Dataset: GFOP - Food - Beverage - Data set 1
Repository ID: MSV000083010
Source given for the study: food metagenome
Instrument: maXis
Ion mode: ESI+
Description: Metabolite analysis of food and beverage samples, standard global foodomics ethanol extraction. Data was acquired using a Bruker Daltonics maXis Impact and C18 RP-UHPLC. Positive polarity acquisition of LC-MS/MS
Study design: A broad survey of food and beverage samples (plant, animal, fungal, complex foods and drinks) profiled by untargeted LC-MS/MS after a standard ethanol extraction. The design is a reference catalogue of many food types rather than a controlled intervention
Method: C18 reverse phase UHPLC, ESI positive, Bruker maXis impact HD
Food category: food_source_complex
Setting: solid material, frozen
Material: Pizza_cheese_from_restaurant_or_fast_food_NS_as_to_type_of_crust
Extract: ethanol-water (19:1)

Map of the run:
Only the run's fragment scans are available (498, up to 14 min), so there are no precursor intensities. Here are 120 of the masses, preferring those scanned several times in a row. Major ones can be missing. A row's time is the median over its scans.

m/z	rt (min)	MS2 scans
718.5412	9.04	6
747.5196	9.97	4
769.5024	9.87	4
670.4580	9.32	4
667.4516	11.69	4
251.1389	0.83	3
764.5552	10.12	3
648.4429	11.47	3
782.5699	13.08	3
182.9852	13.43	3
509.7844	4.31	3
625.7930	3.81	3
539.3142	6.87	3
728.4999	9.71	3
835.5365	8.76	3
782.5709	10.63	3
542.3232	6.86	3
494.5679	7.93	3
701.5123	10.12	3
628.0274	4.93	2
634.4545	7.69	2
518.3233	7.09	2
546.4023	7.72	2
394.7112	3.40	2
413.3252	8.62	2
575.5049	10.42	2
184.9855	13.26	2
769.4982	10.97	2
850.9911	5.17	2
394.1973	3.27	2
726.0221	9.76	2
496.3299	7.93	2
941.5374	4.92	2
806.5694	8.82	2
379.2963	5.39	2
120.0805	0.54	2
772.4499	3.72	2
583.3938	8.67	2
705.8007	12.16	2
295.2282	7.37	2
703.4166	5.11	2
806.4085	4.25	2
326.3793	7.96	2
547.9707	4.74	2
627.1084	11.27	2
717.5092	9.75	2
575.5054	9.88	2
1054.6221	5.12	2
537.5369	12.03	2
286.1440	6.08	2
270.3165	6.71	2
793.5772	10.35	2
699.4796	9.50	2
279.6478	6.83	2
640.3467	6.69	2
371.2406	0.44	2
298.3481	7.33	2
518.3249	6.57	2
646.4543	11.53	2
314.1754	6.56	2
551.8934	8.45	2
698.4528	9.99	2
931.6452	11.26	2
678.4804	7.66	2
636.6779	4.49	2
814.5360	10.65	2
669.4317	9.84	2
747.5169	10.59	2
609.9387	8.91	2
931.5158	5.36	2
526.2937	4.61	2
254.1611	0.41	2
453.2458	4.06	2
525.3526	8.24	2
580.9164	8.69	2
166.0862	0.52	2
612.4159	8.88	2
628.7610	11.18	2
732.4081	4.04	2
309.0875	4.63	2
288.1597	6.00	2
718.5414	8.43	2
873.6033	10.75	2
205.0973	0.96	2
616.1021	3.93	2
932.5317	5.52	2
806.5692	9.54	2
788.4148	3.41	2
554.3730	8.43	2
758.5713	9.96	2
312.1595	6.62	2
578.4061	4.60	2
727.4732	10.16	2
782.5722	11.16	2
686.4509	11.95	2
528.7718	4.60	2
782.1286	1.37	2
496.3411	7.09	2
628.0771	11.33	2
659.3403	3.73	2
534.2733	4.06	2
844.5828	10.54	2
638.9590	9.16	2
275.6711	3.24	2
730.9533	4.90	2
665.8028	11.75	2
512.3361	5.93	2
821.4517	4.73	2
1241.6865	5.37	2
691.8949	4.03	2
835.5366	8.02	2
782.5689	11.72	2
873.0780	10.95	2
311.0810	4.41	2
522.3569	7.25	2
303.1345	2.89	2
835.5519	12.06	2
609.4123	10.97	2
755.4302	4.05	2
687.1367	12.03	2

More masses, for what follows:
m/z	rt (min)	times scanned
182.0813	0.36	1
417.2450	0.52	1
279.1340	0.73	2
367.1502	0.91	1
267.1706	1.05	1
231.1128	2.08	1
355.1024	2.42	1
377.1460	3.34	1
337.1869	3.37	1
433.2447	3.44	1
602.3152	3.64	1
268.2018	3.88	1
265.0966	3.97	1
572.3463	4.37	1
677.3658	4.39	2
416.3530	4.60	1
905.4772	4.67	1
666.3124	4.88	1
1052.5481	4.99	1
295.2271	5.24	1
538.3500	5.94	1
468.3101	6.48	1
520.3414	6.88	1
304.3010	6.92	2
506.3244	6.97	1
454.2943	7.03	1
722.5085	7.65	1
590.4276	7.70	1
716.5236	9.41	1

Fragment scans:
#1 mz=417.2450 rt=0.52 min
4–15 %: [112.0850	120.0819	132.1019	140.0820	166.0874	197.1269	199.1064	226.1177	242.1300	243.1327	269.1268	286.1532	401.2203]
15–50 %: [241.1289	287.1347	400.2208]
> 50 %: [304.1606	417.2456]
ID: [M+H]+ of C17H32N6O6; a weak lead is Arg-Glu-Ile, CCC(C)C(NC(=O)C(CCC(=O)O)NC(=O)C(N)CCCN=C(N)N)C(=O)O or something close to it. Estimated probability 0.51.
Fragment ions: 120.0819: C8H10N+ | 132.1019: C6H14NO2+ | 140.0820: C6H10N3O+ | 166.0874: C9H12NO2+ | 197.1269: C8H15N5O+• | 226.1177: C10H16N3O3+ (C7H17N3O3 lost) | 241.1289: C10H17N4O3+ (C7H16N2O3 lost) | 287.1347: C11H19N4O5+ (C6H14N2O lost) | 304.1606: C11H22N5O5+ (C6H11NO lost) | 400.2208: C17H30N5O6+ (NH3 lost) | 417.2456: C17H33N6O6+ precursor
Chance of each structure for C17H32N6O6 [M+H]+: Arg-Glu-Ile, CCC(C)C(NC(=O)C(CCC(=O)O)NC(=O)C(N)CCCN=C(N)N)C(=O)O: 0.15 | Arg-Glu-Leu, CC(C)CC(NC(=O)C(CCC(=O)O)NC(=O)C(N)CCCN=C(N)N)C(=O)O: 0.10 | something else: 0.75

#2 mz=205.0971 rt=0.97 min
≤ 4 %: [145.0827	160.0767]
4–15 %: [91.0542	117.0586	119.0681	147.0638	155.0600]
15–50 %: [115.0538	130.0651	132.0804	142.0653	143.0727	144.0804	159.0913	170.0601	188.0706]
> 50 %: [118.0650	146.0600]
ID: [M+H]+ of Tryptophan (C11H12N2O2); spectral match. NC(Cc1c[nH]c2ccccc12)C(=O)O.
Fragment ions: 91.0542: C7H7+ (C4H6N2O2 lost) | 115.0538: C9H7+ (C2H6N2O2 lost) | 118.0650: C8H8N+ (piece *c1c[nH]c2ccccc12) | 130.0651: C9H8N+ indolylmethyl (quinolinium) | 132.0804: C9H10N+ (piece *Cc1c[nH]c2ccccc12) | 142.0653: C10H8N+ (CH5NO2 lost) | 143.0727: C10H9N+• | 144.0804: C10H10N+ (CH3NO2 lost) | 146.0600: C9H8NO+ (C2H5NO lost) | 159.0913: C10H11N2+ tryptophan immonium | 170.0601: C11H8NO+ (H2O + NH3 lost) | 188.0706: C11H10NO2+ (NH3 lost)

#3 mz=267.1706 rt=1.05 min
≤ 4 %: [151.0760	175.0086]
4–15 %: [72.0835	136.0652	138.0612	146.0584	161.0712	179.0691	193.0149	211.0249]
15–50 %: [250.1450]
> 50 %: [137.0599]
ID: [M+H]+ of C14H22N2O3, probably COc1cc(CCC(=O)NCCCCN)ccc1O. Estimated probability 0.73. Class: Phenols.
Fragment ions: 137.0599: C8H9O2+ (piece *Cc1ccc(O)c(OC)c1) | 179.0691: C10H11O3+ (piece *C(=O)CCc1ccc(O)c(OC)c1) | 250.1450: C14H20NO3+ (NH3 lost)
Chance of each structure for C14H22N2O3 [M+H]+: COc1cc(CCC(=O)NCCCCN)ccc1O: 0.73 | something else: 0.27

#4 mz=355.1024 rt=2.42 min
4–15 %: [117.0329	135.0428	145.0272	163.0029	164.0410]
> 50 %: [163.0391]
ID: Level 2: Chlorogenic Acid | C16H18O9 | [M+H]+ | O=C(C=Cc1ccc(O)c(O)c1)OC1CC(O)(C(=O)O)CC(O)C1O The isomer Cryptochlorogenic acid (O=C(C=Cc1ccc(O)c(O)c1)OC1C(O)CC(O)(C(=O)O)CC1O) fits about as well. Compound class: Organic oxygen compounds / Organooxygen compounds.
Fragment ions: 117.0329: C8H5O+ | 163.0391: C9H7O3+ (C7H12O6 lost)

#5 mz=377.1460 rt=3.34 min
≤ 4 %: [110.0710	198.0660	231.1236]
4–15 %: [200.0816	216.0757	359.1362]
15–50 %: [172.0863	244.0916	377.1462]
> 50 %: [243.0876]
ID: [M+H]+ of C17H20N4O6. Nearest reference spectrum Riboflavin, Cc1cc2nc3c(=O)[nH]c(=O)nc-3n(CC(O)C(O)C(O)CO)c2cc1C; the fit is partial, so an isomer is as likely.
Fragment ions: 172.0863: C10H10N3+ | 198.0660: C11H8N3O+ (C6H13NO5 lost) | 200.0816: C11H10N3O+ (C6H11NO5 lost) | 359.1362: C17H19N4O5+ (H2O lost) | 377.1462: C17H21N4O6+ precursor

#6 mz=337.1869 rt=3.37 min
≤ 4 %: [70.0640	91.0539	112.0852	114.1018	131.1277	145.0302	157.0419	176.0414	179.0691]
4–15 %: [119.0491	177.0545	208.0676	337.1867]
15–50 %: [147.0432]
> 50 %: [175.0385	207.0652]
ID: [M+H]+ of C16H24N4O4; best candidate, uncertain: Sinapoylagmatine, COc1cc(C=CC(=O)NCCCCN=C(N)N)cc(OC)c1O. Estimated probability 0.66.
Fragment ions: 119.0491: C8H7O+ | 147.0432: C9H7O2+ (C7H18N4O2 lost) | 175.0385: C10H7O3+ (C6H18N4O lost) | 177.0545: C10H9O3+ (C6H16N4O lost) | 207.0652: C11H11O4+ (C5H14N4 lost) | 337.1867: C16H25N4O4+ precursor
Chance of each structure for C16H24N4O4 [M+H]+: Sinapoylagmatine, COc1cc(C=CC(=O)NCCCCN=C(N)N)cc(OC)c1O: 0.66 | something else: 0.34

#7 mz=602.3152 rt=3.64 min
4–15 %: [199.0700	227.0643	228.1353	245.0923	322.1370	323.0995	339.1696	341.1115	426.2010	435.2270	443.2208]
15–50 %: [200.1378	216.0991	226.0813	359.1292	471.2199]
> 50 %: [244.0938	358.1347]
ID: [M+H]+ of C25H43N7O10; a weak lead is CC(C)CC(NC(=O)C(CC(C)C)NC(=O)C(CC(N)=O)NC(=O)C(CCC(=O)O)NC(=O)C(N)CC(N)=O)C(=O)O or something close to it. Estimated probability 0.52.
Fragment ions: 226.0813: C9H12N3O4+ | 228.1353: C10H18N3O3+ | 245.0923: C13H13N2O3+ | 322.1370: C10H20N5O7+ | 358.1347: C13H20N5O7+ | 359.1292: C12H19N6O7+
Chance of each structure for C25H43N7O10 [M+H]+: CC(C)CC(NC(=O)C(CC(C)C)NC(=O)C(CC(N)=O)NC(=O)C(CCC(=O)O)NC(=O)C(N)CC(N)=O)C(=O)O: 0.18 | CCC(C)C(NC(=O)C(CC(N)=O)NC(=O)C(CCC(=O)O)NC(=O)C(N)CC(N)=O)C(=O)NC(CC(C)C)C(=O)O (in silico): 0.03 | something else: 0.79

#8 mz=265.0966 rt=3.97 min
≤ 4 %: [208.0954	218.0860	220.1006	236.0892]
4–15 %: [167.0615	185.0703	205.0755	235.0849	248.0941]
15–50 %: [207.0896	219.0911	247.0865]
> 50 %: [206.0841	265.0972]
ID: [M+H]+ of C16H12N2O2, probably Perlolyrine, OCc1ccc(-c2nccc3c2[nH]c2ccccc23)o1. Estimated probability 0.74.
Fragment ions: 167.0615: C11H7N2+ (piece *c1nccc2c1[nH]c1ccccc12) | 185.0703: C11H9N2O+ (C5H4O lost) | 205.0755: C14H9N2+ (C2H4O2 lost) | 206.0841: C14H10N2+• | 219.0911: C15H11N2+ (CH2O2 lost) | 247.0865: C16H11N2O+ (H2O lost) | 248.0941: C16H12N2O+• | 265.0972: C16H13N2O2+ precursor
Chance of each structure for C16H12N2O2 [M+H]+: Perlolyrine, OCc1ccc(-c2nccc3c2[nH]c2ccccc23)o1: 0.74 | something else: 0.26

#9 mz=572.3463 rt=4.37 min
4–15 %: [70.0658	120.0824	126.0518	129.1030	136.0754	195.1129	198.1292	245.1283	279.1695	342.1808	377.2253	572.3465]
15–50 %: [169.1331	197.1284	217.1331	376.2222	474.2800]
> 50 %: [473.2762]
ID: [M+H]+ of C30H45N5O6; a weak lead is CC(C)CC(NC(=O)C(Cc1ccccc1)NC(=O)C1CCCN1C(=O)C1CCCN1C(=O)C(N)C(C)C)C(=O)O or something close to it. Estimated probability 0.58. Class: Polypeptides.
Fragment ions: 70.0658: C4H8N+ | 129.1030: C6H13N2O+ | 136.0754: C8H10NO+ | 169.1331: C9H17N2O+ | 195.1129: C10H15N2O2+ | 197.1284: C10H17N2O2+ | 217.1331: C13H17N2O+ | 245.1283: C14H17N2O2+ | 279.1695: C15H23N2O3+ | 342.1808: C19H24N3O3+ | 376.2222: C20H30N3O4+ (C10H16N2O2 lost) | 473.2762: C25H37N4O5+ (C5H9NO lost) | 572.3465: C30H46N5O6+ precursor

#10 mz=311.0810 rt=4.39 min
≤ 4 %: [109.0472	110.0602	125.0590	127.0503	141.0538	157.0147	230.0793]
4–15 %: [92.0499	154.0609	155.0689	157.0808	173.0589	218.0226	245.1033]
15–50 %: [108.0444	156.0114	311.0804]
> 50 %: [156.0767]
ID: [M+H]+ of C12H14N4O4S, probably Sulfadimethoxine, COc1cc(NS(=O)(=O)c2ccc(N)cc2)nc(OC)n1. Estimated probability 0.79.
Fragment ions: 92.0499: C6H6N+ (piece *c1ccc(N)cc1) | 108.0444: C6H6NO+ | 154.0609: C6H8N3O2+ (piece *Nc1cc(OC)nc(OC)n1) | 156.0114: C6H6NO2S+ (piece *S(=O)(=O)c1ccc(N)cc1) | 156.0767: C6H10N3O2+ (piece *Nc1cc(OC)nc(OC)n1) | 218.0226: C6H8N3O4S+ (piece *S(=O)(=O)Nc1cc(OC)nc(OC)n1) | 245.1033: C12H13N4O2+ (H2O2S lost) | 311.0804: C12H15N4O4S+ precursor
Chance of each structure for C12H14N4O4S [M+H]+: Sulfadimethoxine, COc1cc(NS(=O)(=O)c2ccc(N)cc2)nc(OC)n1: 0.79 | sulphamoprine, COc1cc(OC)nc(NS(=O)(=O)c2ccc(N)cc2)n1: 0.09 | Sulfadoxine, COc1ncnc(NS(=O)(=O)c2ccc(N)cc2)c1OC: 0.05 | something else: 0.07

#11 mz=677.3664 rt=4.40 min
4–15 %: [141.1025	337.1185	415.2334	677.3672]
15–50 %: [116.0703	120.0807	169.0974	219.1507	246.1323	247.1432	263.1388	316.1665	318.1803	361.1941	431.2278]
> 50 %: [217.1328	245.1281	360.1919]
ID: Likely CC(NC(=O)C(NC(=O)C(N)Cc1ccccc1)C(C)C)C(=O)N1CCCC1C(=O)NC(Cc1ccccc1)C(=O)N1CCCC1C(=O)O or a close isomer (C36H48N6O7, [M+H]+). Estimated probability 0.75. Class: Polypeptides.
Fragment ions: 116.0703: C5H10NO2+ | 120.0807: C8H10N+ | 141.1025: C7H13N2O+ | 169.0974: C8H13N2O2+ | 217.1328: C13H17N2O+ | 219.1507: C13H19N2O+ | 245.1281: C14H17N2O2+ | 247.1432: C14H19N2O2+ | 263.1388: C14H19N2O3+ | 316.1665: C17H22N3O3+ | 318.1803: C17H24N3O3+ | 360.1919: C19H26N3O4+ | 415.2334: C22H31N4O4+ | 677.3672: C36H49N6O7+ precursor

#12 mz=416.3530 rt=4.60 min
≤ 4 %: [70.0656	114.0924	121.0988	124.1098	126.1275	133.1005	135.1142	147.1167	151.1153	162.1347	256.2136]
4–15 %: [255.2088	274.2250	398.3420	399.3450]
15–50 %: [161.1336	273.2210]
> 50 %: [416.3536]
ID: [M+H]+ of C27H45NO2. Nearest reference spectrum Tomatidine, CC1CCC2(NC1)OC1CC3C4CCC5CC(O)CCC5(C)C4CCC3(C)C1C2C; the fit is partial, so an isomer is as likely.
Fragment ions: 70.0656: C4H8N+ | 114.0924: C6H12NO+ | 126.1275: C8H16N+ | 147.1167: C11H15+ | 161.1336: C12H17+ | 273.2210: C19H29O+ (C8H17NO lost) | 398.3420: C27H44NO+ (H2O lost) | 416.3536: C27H46NO2+ precursor

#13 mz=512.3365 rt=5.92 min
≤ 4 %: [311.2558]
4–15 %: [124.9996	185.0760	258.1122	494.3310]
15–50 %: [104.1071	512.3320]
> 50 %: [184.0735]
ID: A weak lead: LPC 16:0;O, C24H50NO8P, [M+H]+. Estimated probability 0.99.
Fragment ions: 104.1071: C5H14NO+ | 124.9996: C2H6O4P+ | 184.0735: C5H15NO4P+ | 512.3320: C24H51NO8P+ precursor

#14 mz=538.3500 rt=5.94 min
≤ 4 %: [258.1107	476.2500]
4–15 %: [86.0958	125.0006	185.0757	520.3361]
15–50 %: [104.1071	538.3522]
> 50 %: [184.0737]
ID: Likely the lipid LPC 18:1;O (C26H52NO8P, [M+H]+). Estimated probability 0.90.
Fragment ions: 86.0958: C5H12N+ | 104.1071: C5H14NO+ | 125.0006: C2H6O4P+ | 184.0737: C5H15NO4P+ | 538.3522: C26H53NO8P+ precursor

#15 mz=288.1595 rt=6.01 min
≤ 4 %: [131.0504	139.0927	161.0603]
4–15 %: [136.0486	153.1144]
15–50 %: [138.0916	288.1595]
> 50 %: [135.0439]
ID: Putatively Piperanine (C17H21NO3, [M+H]+): C(=CC(=O)N1CCCCC1)CCc1ccc2c(c1)OCO2.
Fragment ions: 135.0439: C8H7O2+ methylenedioxybenzyl or methoxybenzoyl | 138.0916: C8H12NO+ (piece *C=CC(=O)N1CCCCC1) | 161.0603: C10H9O2+ (C7H13NO lost) | 288.1595: C17H22NO3+ precursor

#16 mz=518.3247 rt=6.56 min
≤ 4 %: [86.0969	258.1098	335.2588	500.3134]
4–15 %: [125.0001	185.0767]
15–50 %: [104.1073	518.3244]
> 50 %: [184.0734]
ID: lysophosphatidylcholine; LPC 18:3; C26H48NO7P; [M+H]+. The chain is known only by its carbons and double bonds.
Fragment ions: 104.1073: C5H14NO+ | 125.0001: C2H6O4P+ | 184.0734: C5H15NO4P+ | 518.3244: C26H49NO7P+ precursor

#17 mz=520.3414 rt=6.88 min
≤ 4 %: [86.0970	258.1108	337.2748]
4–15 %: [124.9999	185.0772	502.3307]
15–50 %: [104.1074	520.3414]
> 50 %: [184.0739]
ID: LPC 18:2, C26H50NO7P, [M+H]+; lysophosphatidylcholine by its class-specific fragments.
Fragment ions: 104.1074: C5H14NO+ | 124.9999: C2H6O4P+ | 184.0739: C5H15NO4P+ | 502.3307: C26H49NO6P+ (H2O lost) | 520.3414: C26H51NO7P+ precursor

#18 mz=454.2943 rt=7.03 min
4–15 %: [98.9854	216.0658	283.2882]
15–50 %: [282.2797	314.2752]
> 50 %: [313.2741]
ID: lysophosphatidylethanolamine; LPE 16:0; C21H44NO7P; [M+H]+. The spectrum gives chain length, not branching or attachment site.
Fragment ions: 282.2797: C18H36NO+ (C3H9O6P lost) | 313.2741: C19H37O3+ (C2H8NO4P lost)

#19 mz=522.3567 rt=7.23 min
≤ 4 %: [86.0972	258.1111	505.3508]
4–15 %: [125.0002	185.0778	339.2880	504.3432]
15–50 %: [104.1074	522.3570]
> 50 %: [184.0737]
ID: Lipid: LPC 18:1 (C26H52NO7P, [M+H]+).
Fragment ions: 104.1074: C5H14NO+ | 125.0002: C2H6O4P+ | 184.0737: C5H15NO4P+ | 339.2880: C21H39O3+ (C5H14NO4P lost) | 504.3432: C26H51NO6P+ (H2O lost) | 522.3570: C26H53NO7P+ precursor

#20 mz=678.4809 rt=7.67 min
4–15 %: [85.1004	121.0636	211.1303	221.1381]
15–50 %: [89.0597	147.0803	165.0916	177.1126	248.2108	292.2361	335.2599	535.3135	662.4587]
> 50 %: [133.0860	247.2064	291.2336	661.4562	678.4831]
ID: [M+NH4]+ of C35H64O11; a weak lead is CCCCCCCCCc1ccc(OCCOCCOCCOCCOCCOCCOCCOCCOCCOCCO)cc1 or something close to it. Estimated probability 0.51.
Fragment ions: 85.1004: C6H13+ | 89.0597: C4H9O2+ | 133.0860: C6H13O3+ | 147.0803: C10H11O+ | 165.0916: C10H13O2+ | 177.1126: C8H17O4+ | 221.1381: C10H21O5+ | 247.2064: C17H27O+ | 291.2336: C19H31O2+ | 335.2599: C21H35O3+ | 535.3135: C26H47O11+ (C9H21N lost) | 661.4562: C35H65O11+ (NH3 lost) | 678.4831: C35H68NO11+ precursor
Chance of each structure for C35H64O11 [M+NH4]+: CCCCCCCCCc1ccc(OCCOCCOCCOCCOCCOCCOCCOCCOCCOCCO)cc1: 0.27 | CCCCCCC(C)(C)c1ccc(OCCOCCOCCOCCOCCOCCOCCOCCOCCOCCO)cc1: 0.16 | CC(C)CC(C)CC(C)c1ccc(OCCOCCOCCOCCOCCOCCOCCOCCOCCOCCO)cc1: 0.04 | something else: 0.53

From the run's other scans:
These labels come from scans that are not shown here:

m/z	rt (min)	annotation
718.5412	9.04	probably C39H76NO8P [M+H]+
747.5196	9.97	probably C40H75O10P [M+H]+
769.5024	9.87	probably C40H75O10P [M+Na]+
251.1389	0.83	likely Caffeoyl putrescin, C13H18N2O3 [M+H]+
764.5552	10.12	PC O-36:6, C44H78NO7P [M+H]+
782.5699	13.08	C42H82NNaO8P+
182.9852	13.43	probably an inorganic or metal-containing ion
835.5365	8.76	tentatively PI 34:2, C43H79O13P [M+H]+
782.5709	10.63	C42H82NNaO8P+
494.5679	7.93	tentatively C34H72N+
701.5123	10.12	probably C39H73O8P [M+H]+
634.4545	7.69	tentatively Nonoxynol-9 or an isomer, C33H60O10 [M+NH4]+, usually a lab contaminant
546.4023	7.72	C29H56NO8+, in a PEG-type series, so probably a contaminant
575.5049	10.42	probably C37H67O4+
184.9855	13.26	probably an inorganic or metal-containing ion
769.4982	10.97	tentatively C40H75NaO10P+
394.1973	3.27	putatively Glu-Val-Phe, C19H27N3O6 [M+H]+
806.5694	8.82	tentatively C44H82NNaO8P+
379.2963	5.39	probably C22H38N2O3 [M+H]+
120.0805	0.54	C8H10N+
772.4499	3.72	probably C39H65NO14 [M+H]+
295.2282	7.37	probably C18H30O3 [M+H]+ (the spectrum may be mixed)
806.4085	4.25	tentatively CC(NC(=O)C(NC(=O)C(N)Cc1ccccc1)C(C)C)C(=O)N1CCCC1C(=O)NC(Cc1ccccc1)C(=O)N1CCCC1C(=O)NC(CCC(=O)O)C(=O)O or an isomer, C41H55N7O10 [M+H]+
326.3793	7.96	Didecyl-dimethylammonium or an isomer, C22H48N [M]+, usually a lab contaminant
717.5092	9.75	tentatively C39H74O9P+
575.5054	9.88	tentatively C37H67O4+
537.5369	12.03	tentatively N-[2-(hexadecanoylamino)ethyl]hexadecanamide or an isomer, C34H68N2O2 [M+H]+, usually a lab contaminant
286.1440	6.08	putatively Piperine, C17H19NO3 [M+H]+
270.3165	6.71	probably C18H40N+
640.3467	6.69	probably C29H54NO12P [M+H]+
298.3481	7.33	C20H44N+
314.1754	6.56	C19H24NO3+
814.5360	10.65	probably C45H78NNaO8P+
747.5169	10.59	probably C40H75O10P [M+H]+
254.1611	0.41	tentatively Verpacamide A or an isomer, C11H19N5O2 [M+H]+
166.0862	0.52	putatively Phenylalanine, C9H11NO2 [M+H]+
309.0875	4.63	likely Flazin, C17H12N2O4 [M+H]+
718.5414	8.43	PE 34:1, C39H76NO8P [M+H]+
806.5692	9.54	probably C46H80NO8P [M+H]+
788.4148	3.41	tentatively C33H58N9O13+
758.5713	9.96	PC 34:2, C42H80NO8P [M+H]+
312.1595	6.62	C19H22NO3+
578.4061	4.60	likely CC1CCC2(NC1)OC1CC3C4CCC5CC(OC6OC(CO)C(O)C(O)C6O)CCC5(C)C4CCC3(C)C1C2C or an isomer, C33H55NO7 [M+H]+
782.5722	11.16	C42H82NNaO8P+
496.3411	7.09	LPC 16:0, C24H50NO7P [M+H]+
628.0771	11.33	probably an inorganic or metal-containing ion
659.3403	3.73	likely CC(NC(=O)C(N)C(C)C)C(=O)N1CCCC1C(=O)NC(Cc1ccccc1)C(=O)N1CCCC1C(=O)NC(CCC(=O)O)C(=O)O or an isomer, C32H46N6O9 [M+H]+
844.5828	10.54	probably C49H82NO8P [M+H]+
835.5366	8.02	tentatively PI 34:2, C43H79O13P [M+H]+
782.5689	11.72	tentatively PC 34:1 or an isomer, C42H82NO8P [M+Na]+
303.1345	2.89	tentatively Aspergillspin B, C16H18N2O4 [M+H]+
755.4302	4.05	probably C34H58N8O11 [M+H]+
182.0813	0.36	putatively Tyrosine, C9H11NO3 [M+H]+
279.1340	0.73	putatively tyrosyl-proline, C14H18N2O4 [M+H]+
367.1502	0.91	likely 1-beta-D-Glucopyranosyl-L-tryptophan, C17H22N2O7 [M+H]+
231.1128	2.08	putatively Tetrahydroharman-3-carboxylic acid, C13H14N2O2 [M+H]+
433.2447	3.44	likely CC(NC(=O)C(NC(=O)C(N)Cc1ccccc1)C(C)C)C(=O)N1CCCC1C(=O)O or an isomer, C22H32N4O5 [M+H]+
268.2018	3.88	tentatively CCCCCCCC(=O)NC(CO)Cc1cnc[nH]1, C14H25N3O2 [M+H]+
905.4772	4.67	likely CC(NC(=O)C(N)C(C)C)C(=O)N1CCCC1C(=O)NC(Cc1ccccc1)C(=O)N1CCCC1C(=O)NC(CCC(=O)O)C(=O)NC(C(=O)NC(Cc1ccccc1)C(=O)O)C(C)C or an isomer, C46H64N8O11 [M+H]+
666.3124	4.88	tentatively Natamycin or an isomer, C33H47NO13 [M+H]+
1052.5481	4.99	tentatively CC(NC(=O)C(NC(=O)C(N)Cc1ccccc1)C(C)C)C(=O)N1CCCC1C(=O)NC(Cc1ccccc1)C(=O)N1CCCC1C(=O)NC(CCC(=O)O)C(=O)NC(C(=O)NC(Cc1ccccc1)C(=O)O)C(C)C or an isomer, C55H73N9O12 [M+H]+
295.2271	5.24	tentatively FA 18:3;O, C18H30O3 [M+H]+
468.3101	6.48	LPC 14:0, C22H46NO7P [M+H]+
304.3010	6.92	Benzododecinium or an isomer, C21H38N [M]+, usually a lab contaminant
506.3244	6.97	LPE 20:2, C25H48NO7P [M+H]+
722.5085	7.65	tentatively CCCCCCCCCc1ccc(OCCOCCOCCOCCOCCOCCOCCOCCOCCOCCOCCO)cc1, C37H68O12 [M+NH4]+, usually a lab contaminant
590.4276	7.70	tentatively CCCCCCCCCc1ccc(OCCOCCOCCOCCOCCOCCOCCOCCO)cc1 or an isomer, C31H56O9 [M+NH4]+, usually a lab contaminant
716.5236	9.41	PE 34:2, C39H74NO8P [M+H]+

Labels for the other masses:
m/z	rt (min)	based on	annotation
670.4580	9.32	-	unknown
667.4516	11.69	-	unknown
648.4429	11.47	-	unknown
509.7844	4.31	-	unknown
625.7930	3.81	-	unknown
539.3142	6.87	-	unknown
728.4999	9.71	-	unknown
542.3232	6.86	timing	probably [M+Na]+ of the molecule that gives 520.3414 (LPC 18:2)
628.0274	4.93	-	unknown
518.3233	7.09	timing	probably [M+Na]+ of the molecule that gives 496.3411 (LPC 16:0)
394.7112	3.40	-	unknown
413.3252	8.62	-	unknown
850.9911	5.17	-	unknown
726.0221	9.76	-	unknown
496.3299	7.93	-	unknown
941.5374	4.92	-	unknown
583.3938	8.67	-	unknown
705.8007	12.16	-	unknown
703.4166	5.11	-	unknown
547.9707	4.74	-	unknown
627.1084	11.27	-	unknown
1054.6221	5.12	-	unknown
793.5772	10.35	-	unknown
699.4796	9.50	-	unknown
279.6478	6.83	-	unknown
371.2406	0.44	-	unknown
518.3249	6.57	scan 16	LPC 18:3, C26H48NO7P [M+H]+
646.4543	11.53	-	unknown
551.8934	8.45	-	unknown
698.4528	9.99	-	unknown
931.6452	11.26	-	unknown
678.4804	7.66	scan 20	tentatively CCCCCCCCCc1ccc(OCCOCCOCCOCCOCCOCCOCCOCCOCCOCCO)cc1 or an isomer, C35H64O11 [M+NH4]+, usually a lab contaminant
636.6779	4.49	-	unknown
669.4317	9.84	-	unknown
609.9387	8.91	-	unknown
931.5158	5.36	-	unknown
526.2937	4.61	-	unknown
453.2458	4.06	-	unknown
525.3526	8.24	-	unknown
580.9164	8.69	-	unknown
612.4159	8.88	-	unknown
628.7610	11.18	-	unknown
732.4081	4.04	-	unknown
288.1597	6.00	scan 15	putatively Piperanine, C17H21NO3 [M+H]+
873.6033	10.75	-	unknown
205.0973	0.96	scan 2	putatively Tryptophan, C11H12N2O2 [M+H]+
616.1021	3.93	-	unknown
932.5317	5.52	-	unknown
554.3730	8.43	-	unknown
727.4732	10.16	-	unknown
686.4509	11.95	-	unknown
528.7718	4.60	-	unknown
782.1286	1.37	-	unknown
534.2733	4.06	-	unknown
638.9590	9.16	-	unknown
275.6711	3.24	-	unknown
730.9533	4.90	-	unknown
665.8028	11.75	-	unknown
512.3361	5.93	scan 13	tentatively LPC 16:0;O, C24H50NO8P [M+H]+
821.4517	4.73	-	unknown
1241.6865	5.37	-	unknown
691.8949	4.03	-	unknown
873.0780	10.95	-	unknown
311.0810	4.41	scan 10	likely Sulfadimethoxine, C12H14N4O4S [M+H]+, often an added standard
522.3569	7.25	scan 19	LPC 18:1, C26H52NO7P [M+H]+
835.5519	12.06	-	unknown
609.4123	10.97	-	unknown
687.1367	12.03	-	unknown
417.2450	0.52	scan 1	tentatively Arg-Glu-Ile or an isomer, C17H32N6O6 [M+H]+
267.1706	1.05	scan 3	likely COc1cc(CCC(=O)NCCCCN)ccc1O, C14H22N2O3 [M+H]+
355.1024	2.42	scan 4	putatively Chlorogenic Acid or an isomer, C16H18O9 [M+H]+
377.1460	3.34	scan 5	tentatively Riboflavin or an isomer, C17H20N4O6 [M+H]+
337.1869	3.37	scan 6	tentatively Sinapoylagmatine, C16H24N4O4 [M+H]+
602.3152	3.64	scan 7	tentatively CC(C)CC(NC(=O)C(CC(C)C)NC(=O)C(CC(N)=O)NC(=O)C(CCC(=O)O)NC(=O)C(N)CC(N)=O)C(=O)O or an isomer, C25H43N7O10 [M+H]+
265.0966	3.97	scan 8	likely Perlolyrine, C16H12N2O2 [M+H]+
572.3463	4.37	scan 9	tentatively CC(C)CC(NC(=O)C(Cc1ccccc1)NC(=O)C1CCCN1C(=O)C1CCCN1C(=O)C(N)C(C)C)C(=O)O or an isomer, C30H45N5O6 [M+H]+
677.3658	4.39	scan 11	likely CC(NC(=O)C(NC(=O)C(N)Cc1ccccc1)C(C)C)C(=O)N1CCCC1C(=O)NC(Cc1ccccc1)C(=O)N1CCCC1C(=O)O or an isomer, C36H48N6O7 [M+H]+
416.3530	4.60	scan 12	tentatively Tomatidine or an isomer, C27H45NO2 [M+H]+
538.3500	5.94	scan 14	likely LPC 18:1;O, C26H52NO8P [M+H]+
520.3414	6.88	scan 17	LPC 18:2, C26H50NO7P [M+H]+
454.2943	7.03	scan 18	LPE 16:0, C21H44NO7P [M+H]+

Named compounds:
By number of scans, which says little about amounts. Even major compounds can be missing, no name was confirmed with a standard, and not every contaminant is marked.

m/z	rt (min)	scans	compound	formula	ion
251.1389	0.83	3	likely Caffeoyl putrescin	C13H18N2O3	[M+H]+
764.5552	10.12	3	PC O-36:6	C44H78NO7P	[M+H]+
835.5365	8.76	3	tentatively PI 34:2	C43H79O13P	[M+H]+
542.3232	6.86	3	LPC 18:2	C26H50NO7P	probably [M+Na]+
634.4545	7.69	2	tentatively Nonoxynol-9 or an isomer, usually a lab contaminant	C33H60O10	[M+NH4]+
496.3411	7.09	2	LPC 16:0	C24H50NO7P	[M+H]+
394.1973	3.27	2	putatively Glu-Val-Phe	C19H27N3O6	[M+H]+
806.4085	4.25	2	tentatively CC(NC(=O)C(NC(=O)C(N)Cc1ccccc1)C(C)C)C(=O)N1CCCC1C(=O)NC(Cc1ccccc1)C(=O)N1CCCC1C(=O)NC(CCC(=O)O)C(=O)O or an isomer	C41H55N7O10	[M+H]+
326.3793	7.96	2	Didecyl-dimethylammonium or an isomer, usually a lab contaminant	C22H48N	[M]+
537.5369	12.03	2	tentatively N-[2-(hexadecanoylamino)ethyl]hexadecanamide or an isomer, usually a lab contaminant	C34H68N2O2	[M+H]+
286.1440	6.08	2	putatively Piperine	C17H19NO3	[M+H]+
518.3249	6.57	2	LPC 18:3	C26H48NO7P	[M+H]+
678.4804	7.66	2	tentatively CCCCCCCCCc1ccc(OCCOCCOCCOCCOCCOCCOCCOCCOCCOCCO)cc1 or an isomer, usually a lab contaminant	C35H64O11	[M+NH4]+
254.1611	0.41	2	tentatively Verpacamide A or an isomer	C11H19N5O2	[M+H]+
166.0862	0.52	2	putatively Phenylalanine	C9H11NO2	[M+H]+
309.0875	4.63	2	likely Flazin	C17H12N2O4	[M+H]+
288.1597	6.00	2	putatively Piperanine	C17H21NO3	[M+H]+
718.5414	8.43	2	PE 34:1	C39H76NO8P	[M+H]+
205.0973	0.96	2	putatively Tryptophan	C11H12N2O2	[M+H]+
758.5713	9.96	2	PC 34:2	C42H80NO8P	[M+H]+
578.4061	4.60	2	likely CC1CCC2(NC1)OC1CC3C4CCC5CC(OC6OC(CO)C(O)C(O)C6O)CCC5(C)C4CCC3(C)C1C2C or an isomer	C33H55NO7	[M+H]+
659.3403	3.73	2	likely CC(NC(=O)C(N)C(C)C)C(=O)N1CCCC1C(=O)NC(Cc1ccccc1)C(=O)N1CCCC1C(=O)NC(CCC(=O)O)C(=O)O or an isomer	C32H46N6O9	[M+H]+
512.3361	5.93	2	tentatively LPC 16:0;O	C24H50NO8P	[M+H]+
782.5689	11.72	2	tentatively PC 34:1 or an isomer	C42H82NO8P	[M+Na]+
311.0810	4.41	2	likely Sulfadimethoxine, often an added standard	C12H14N4O4S	[M+H]+
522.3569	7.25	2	LPC 18:1	C26H52NO7P	[M+H]+
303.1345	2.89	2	tentatively Aspergillspin B	C16H18N2O4	[M+H]+
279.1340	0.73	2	putatively tyrosyl-proline	C14H18N2O4	[M+H]+
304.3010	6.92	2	Benzododecinium or an isomer, usually a lab contaminant	C21H38N	[M]+
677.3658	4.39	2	likely CC(NC(=O)C(NC(=O)C(N)Cc1ccccc1)C(C)C)C(=O)N1CCCC1C(=O)NC(Cc1ccccc1)C(=O)N1CCCC1C(=O)O or an isomer	C36H48N6O7	[M+H]+
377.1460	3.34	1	tentatively Riboflavin or an isomer	C17H20N4O6	[M+H]+
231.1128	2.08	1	putatively Tetrahydroharman-3-carboxylic acid	C13H14N2O2	[M+H]+
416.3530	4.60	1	tentatively Tomatidine or an isomer	C27H45NO2	[M+H]+
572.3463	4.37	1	tentatively CC(C)CC(NC(=O)C(Cc1ccccc1)NC(=O)C1CCCN1C(=O)C1CCCN1C(=O)C(N)C(C)C)C(=O)O or an isomer	C30H45N5O6	[M+H]+
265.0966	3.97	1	likely Perlolyrine	C16H12N2O2	[M+H]+
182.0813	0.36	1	putatively Tyrosine	C9H11NO3	[M+H]+
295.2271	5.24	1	tentatively FA 18:3;O	C18H30O3	[M+H]+
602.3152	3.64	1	tentatively CC(C)CC(NC(=O)C(CC(C)C)NC(=O)C(CC(N)=O)NC(=O)C(CCC(=O)O)NC(=O)C(N)CC(N)=O)C(=O)O or an isomer	C25H43N7O10	[M+H]+
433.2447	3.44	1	likely CC(NC(=O)C(NC(=O)C(N)Cc1ccccc1)C(C)C)C(=O)N1CCCC1C(=O)O or an isomer	C22H32N4O5	[M+H]+
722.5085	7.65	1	tentatively CCCCCCCCCc1ccc(OCCOCCOCCOCCOCCOCCOCCOCCOCCOCCOCCO)cc1, usually a lab contaminant	C37H68O12	[M+NH4]+
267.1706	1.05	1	likely COc1cc(CCC(=O)NCCCCN)ccc1O	C14H22N2O3	[M+H]+
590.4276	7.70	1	tentatively CCCCCCCCCc1ccc(OCCOCCOCCOCCOCCOCCOCCOCCO)cc1 or an isomer, usually a lab contaminant	C31H56O9	[M+NH4]+
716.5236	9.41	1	PE 34:2	C39H74NO8P	[M+H]+
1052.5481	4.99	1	tentatively CC(NC(=O)C(NC(=O)C(N)Cc1ccccc1)C(C)C)C(=O)N1CCCC1C(=O)NC(Cc1ccccc1)C(=O)N1CCCC1C(=O)NC(CCC(=O)O)C(=O)NC(C(=O)NC(Cc1ccccc1)C(=O)O)C(C)C or an isomer	C55H73N9O12	[M+H]+
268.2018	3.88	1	tentatively CCCCCCCC(=O)NC(CO)Cc1cnc[nH]1	C14H25N3O2	[M+H]+
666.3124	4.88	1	tentatively Natamycin or an isomer	C33H47NO13	[M+H]+
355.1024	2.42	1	putatively Chlorogenic Acid or an isomer	C16H18O9	[M+H]+
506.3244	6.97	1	LPE 20:2	C25H48NO7P	[M+H]+
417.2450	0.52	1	tentatively Arg-Glu-Ile or an isomer	C17H32N6O6	[M+H]+
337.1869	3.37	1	tentatively Sinapoylagmatine	C16H24N4O4	[M+H]+
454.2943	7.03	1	LPE 16:0	C21H44NO7P	[M+H]+
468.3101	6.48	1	LPC 14:0	C22H46NO7P	[M+H]+
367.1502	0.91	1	likely 1-beta-D-Glucopyranosyl-L-tryptophan	C17H22N2O7	[M+H]+
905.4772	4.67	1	likely CC(NC(=O)C(N)C(C)C)C(=O)N1CCCC1C(=O)NC(Cc1ccccc1)C(=O)N1CCCC1C(=O)NC(CCC(=O)O)C(=O)NC(C(=O)NC(Cc1ccccc1)C(=O)O)C(C)C or an isomer	C46H64N8O11	[M+H]+
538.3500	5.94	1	likely LPC 18:1;O	C26H52NO8P	[M+H]+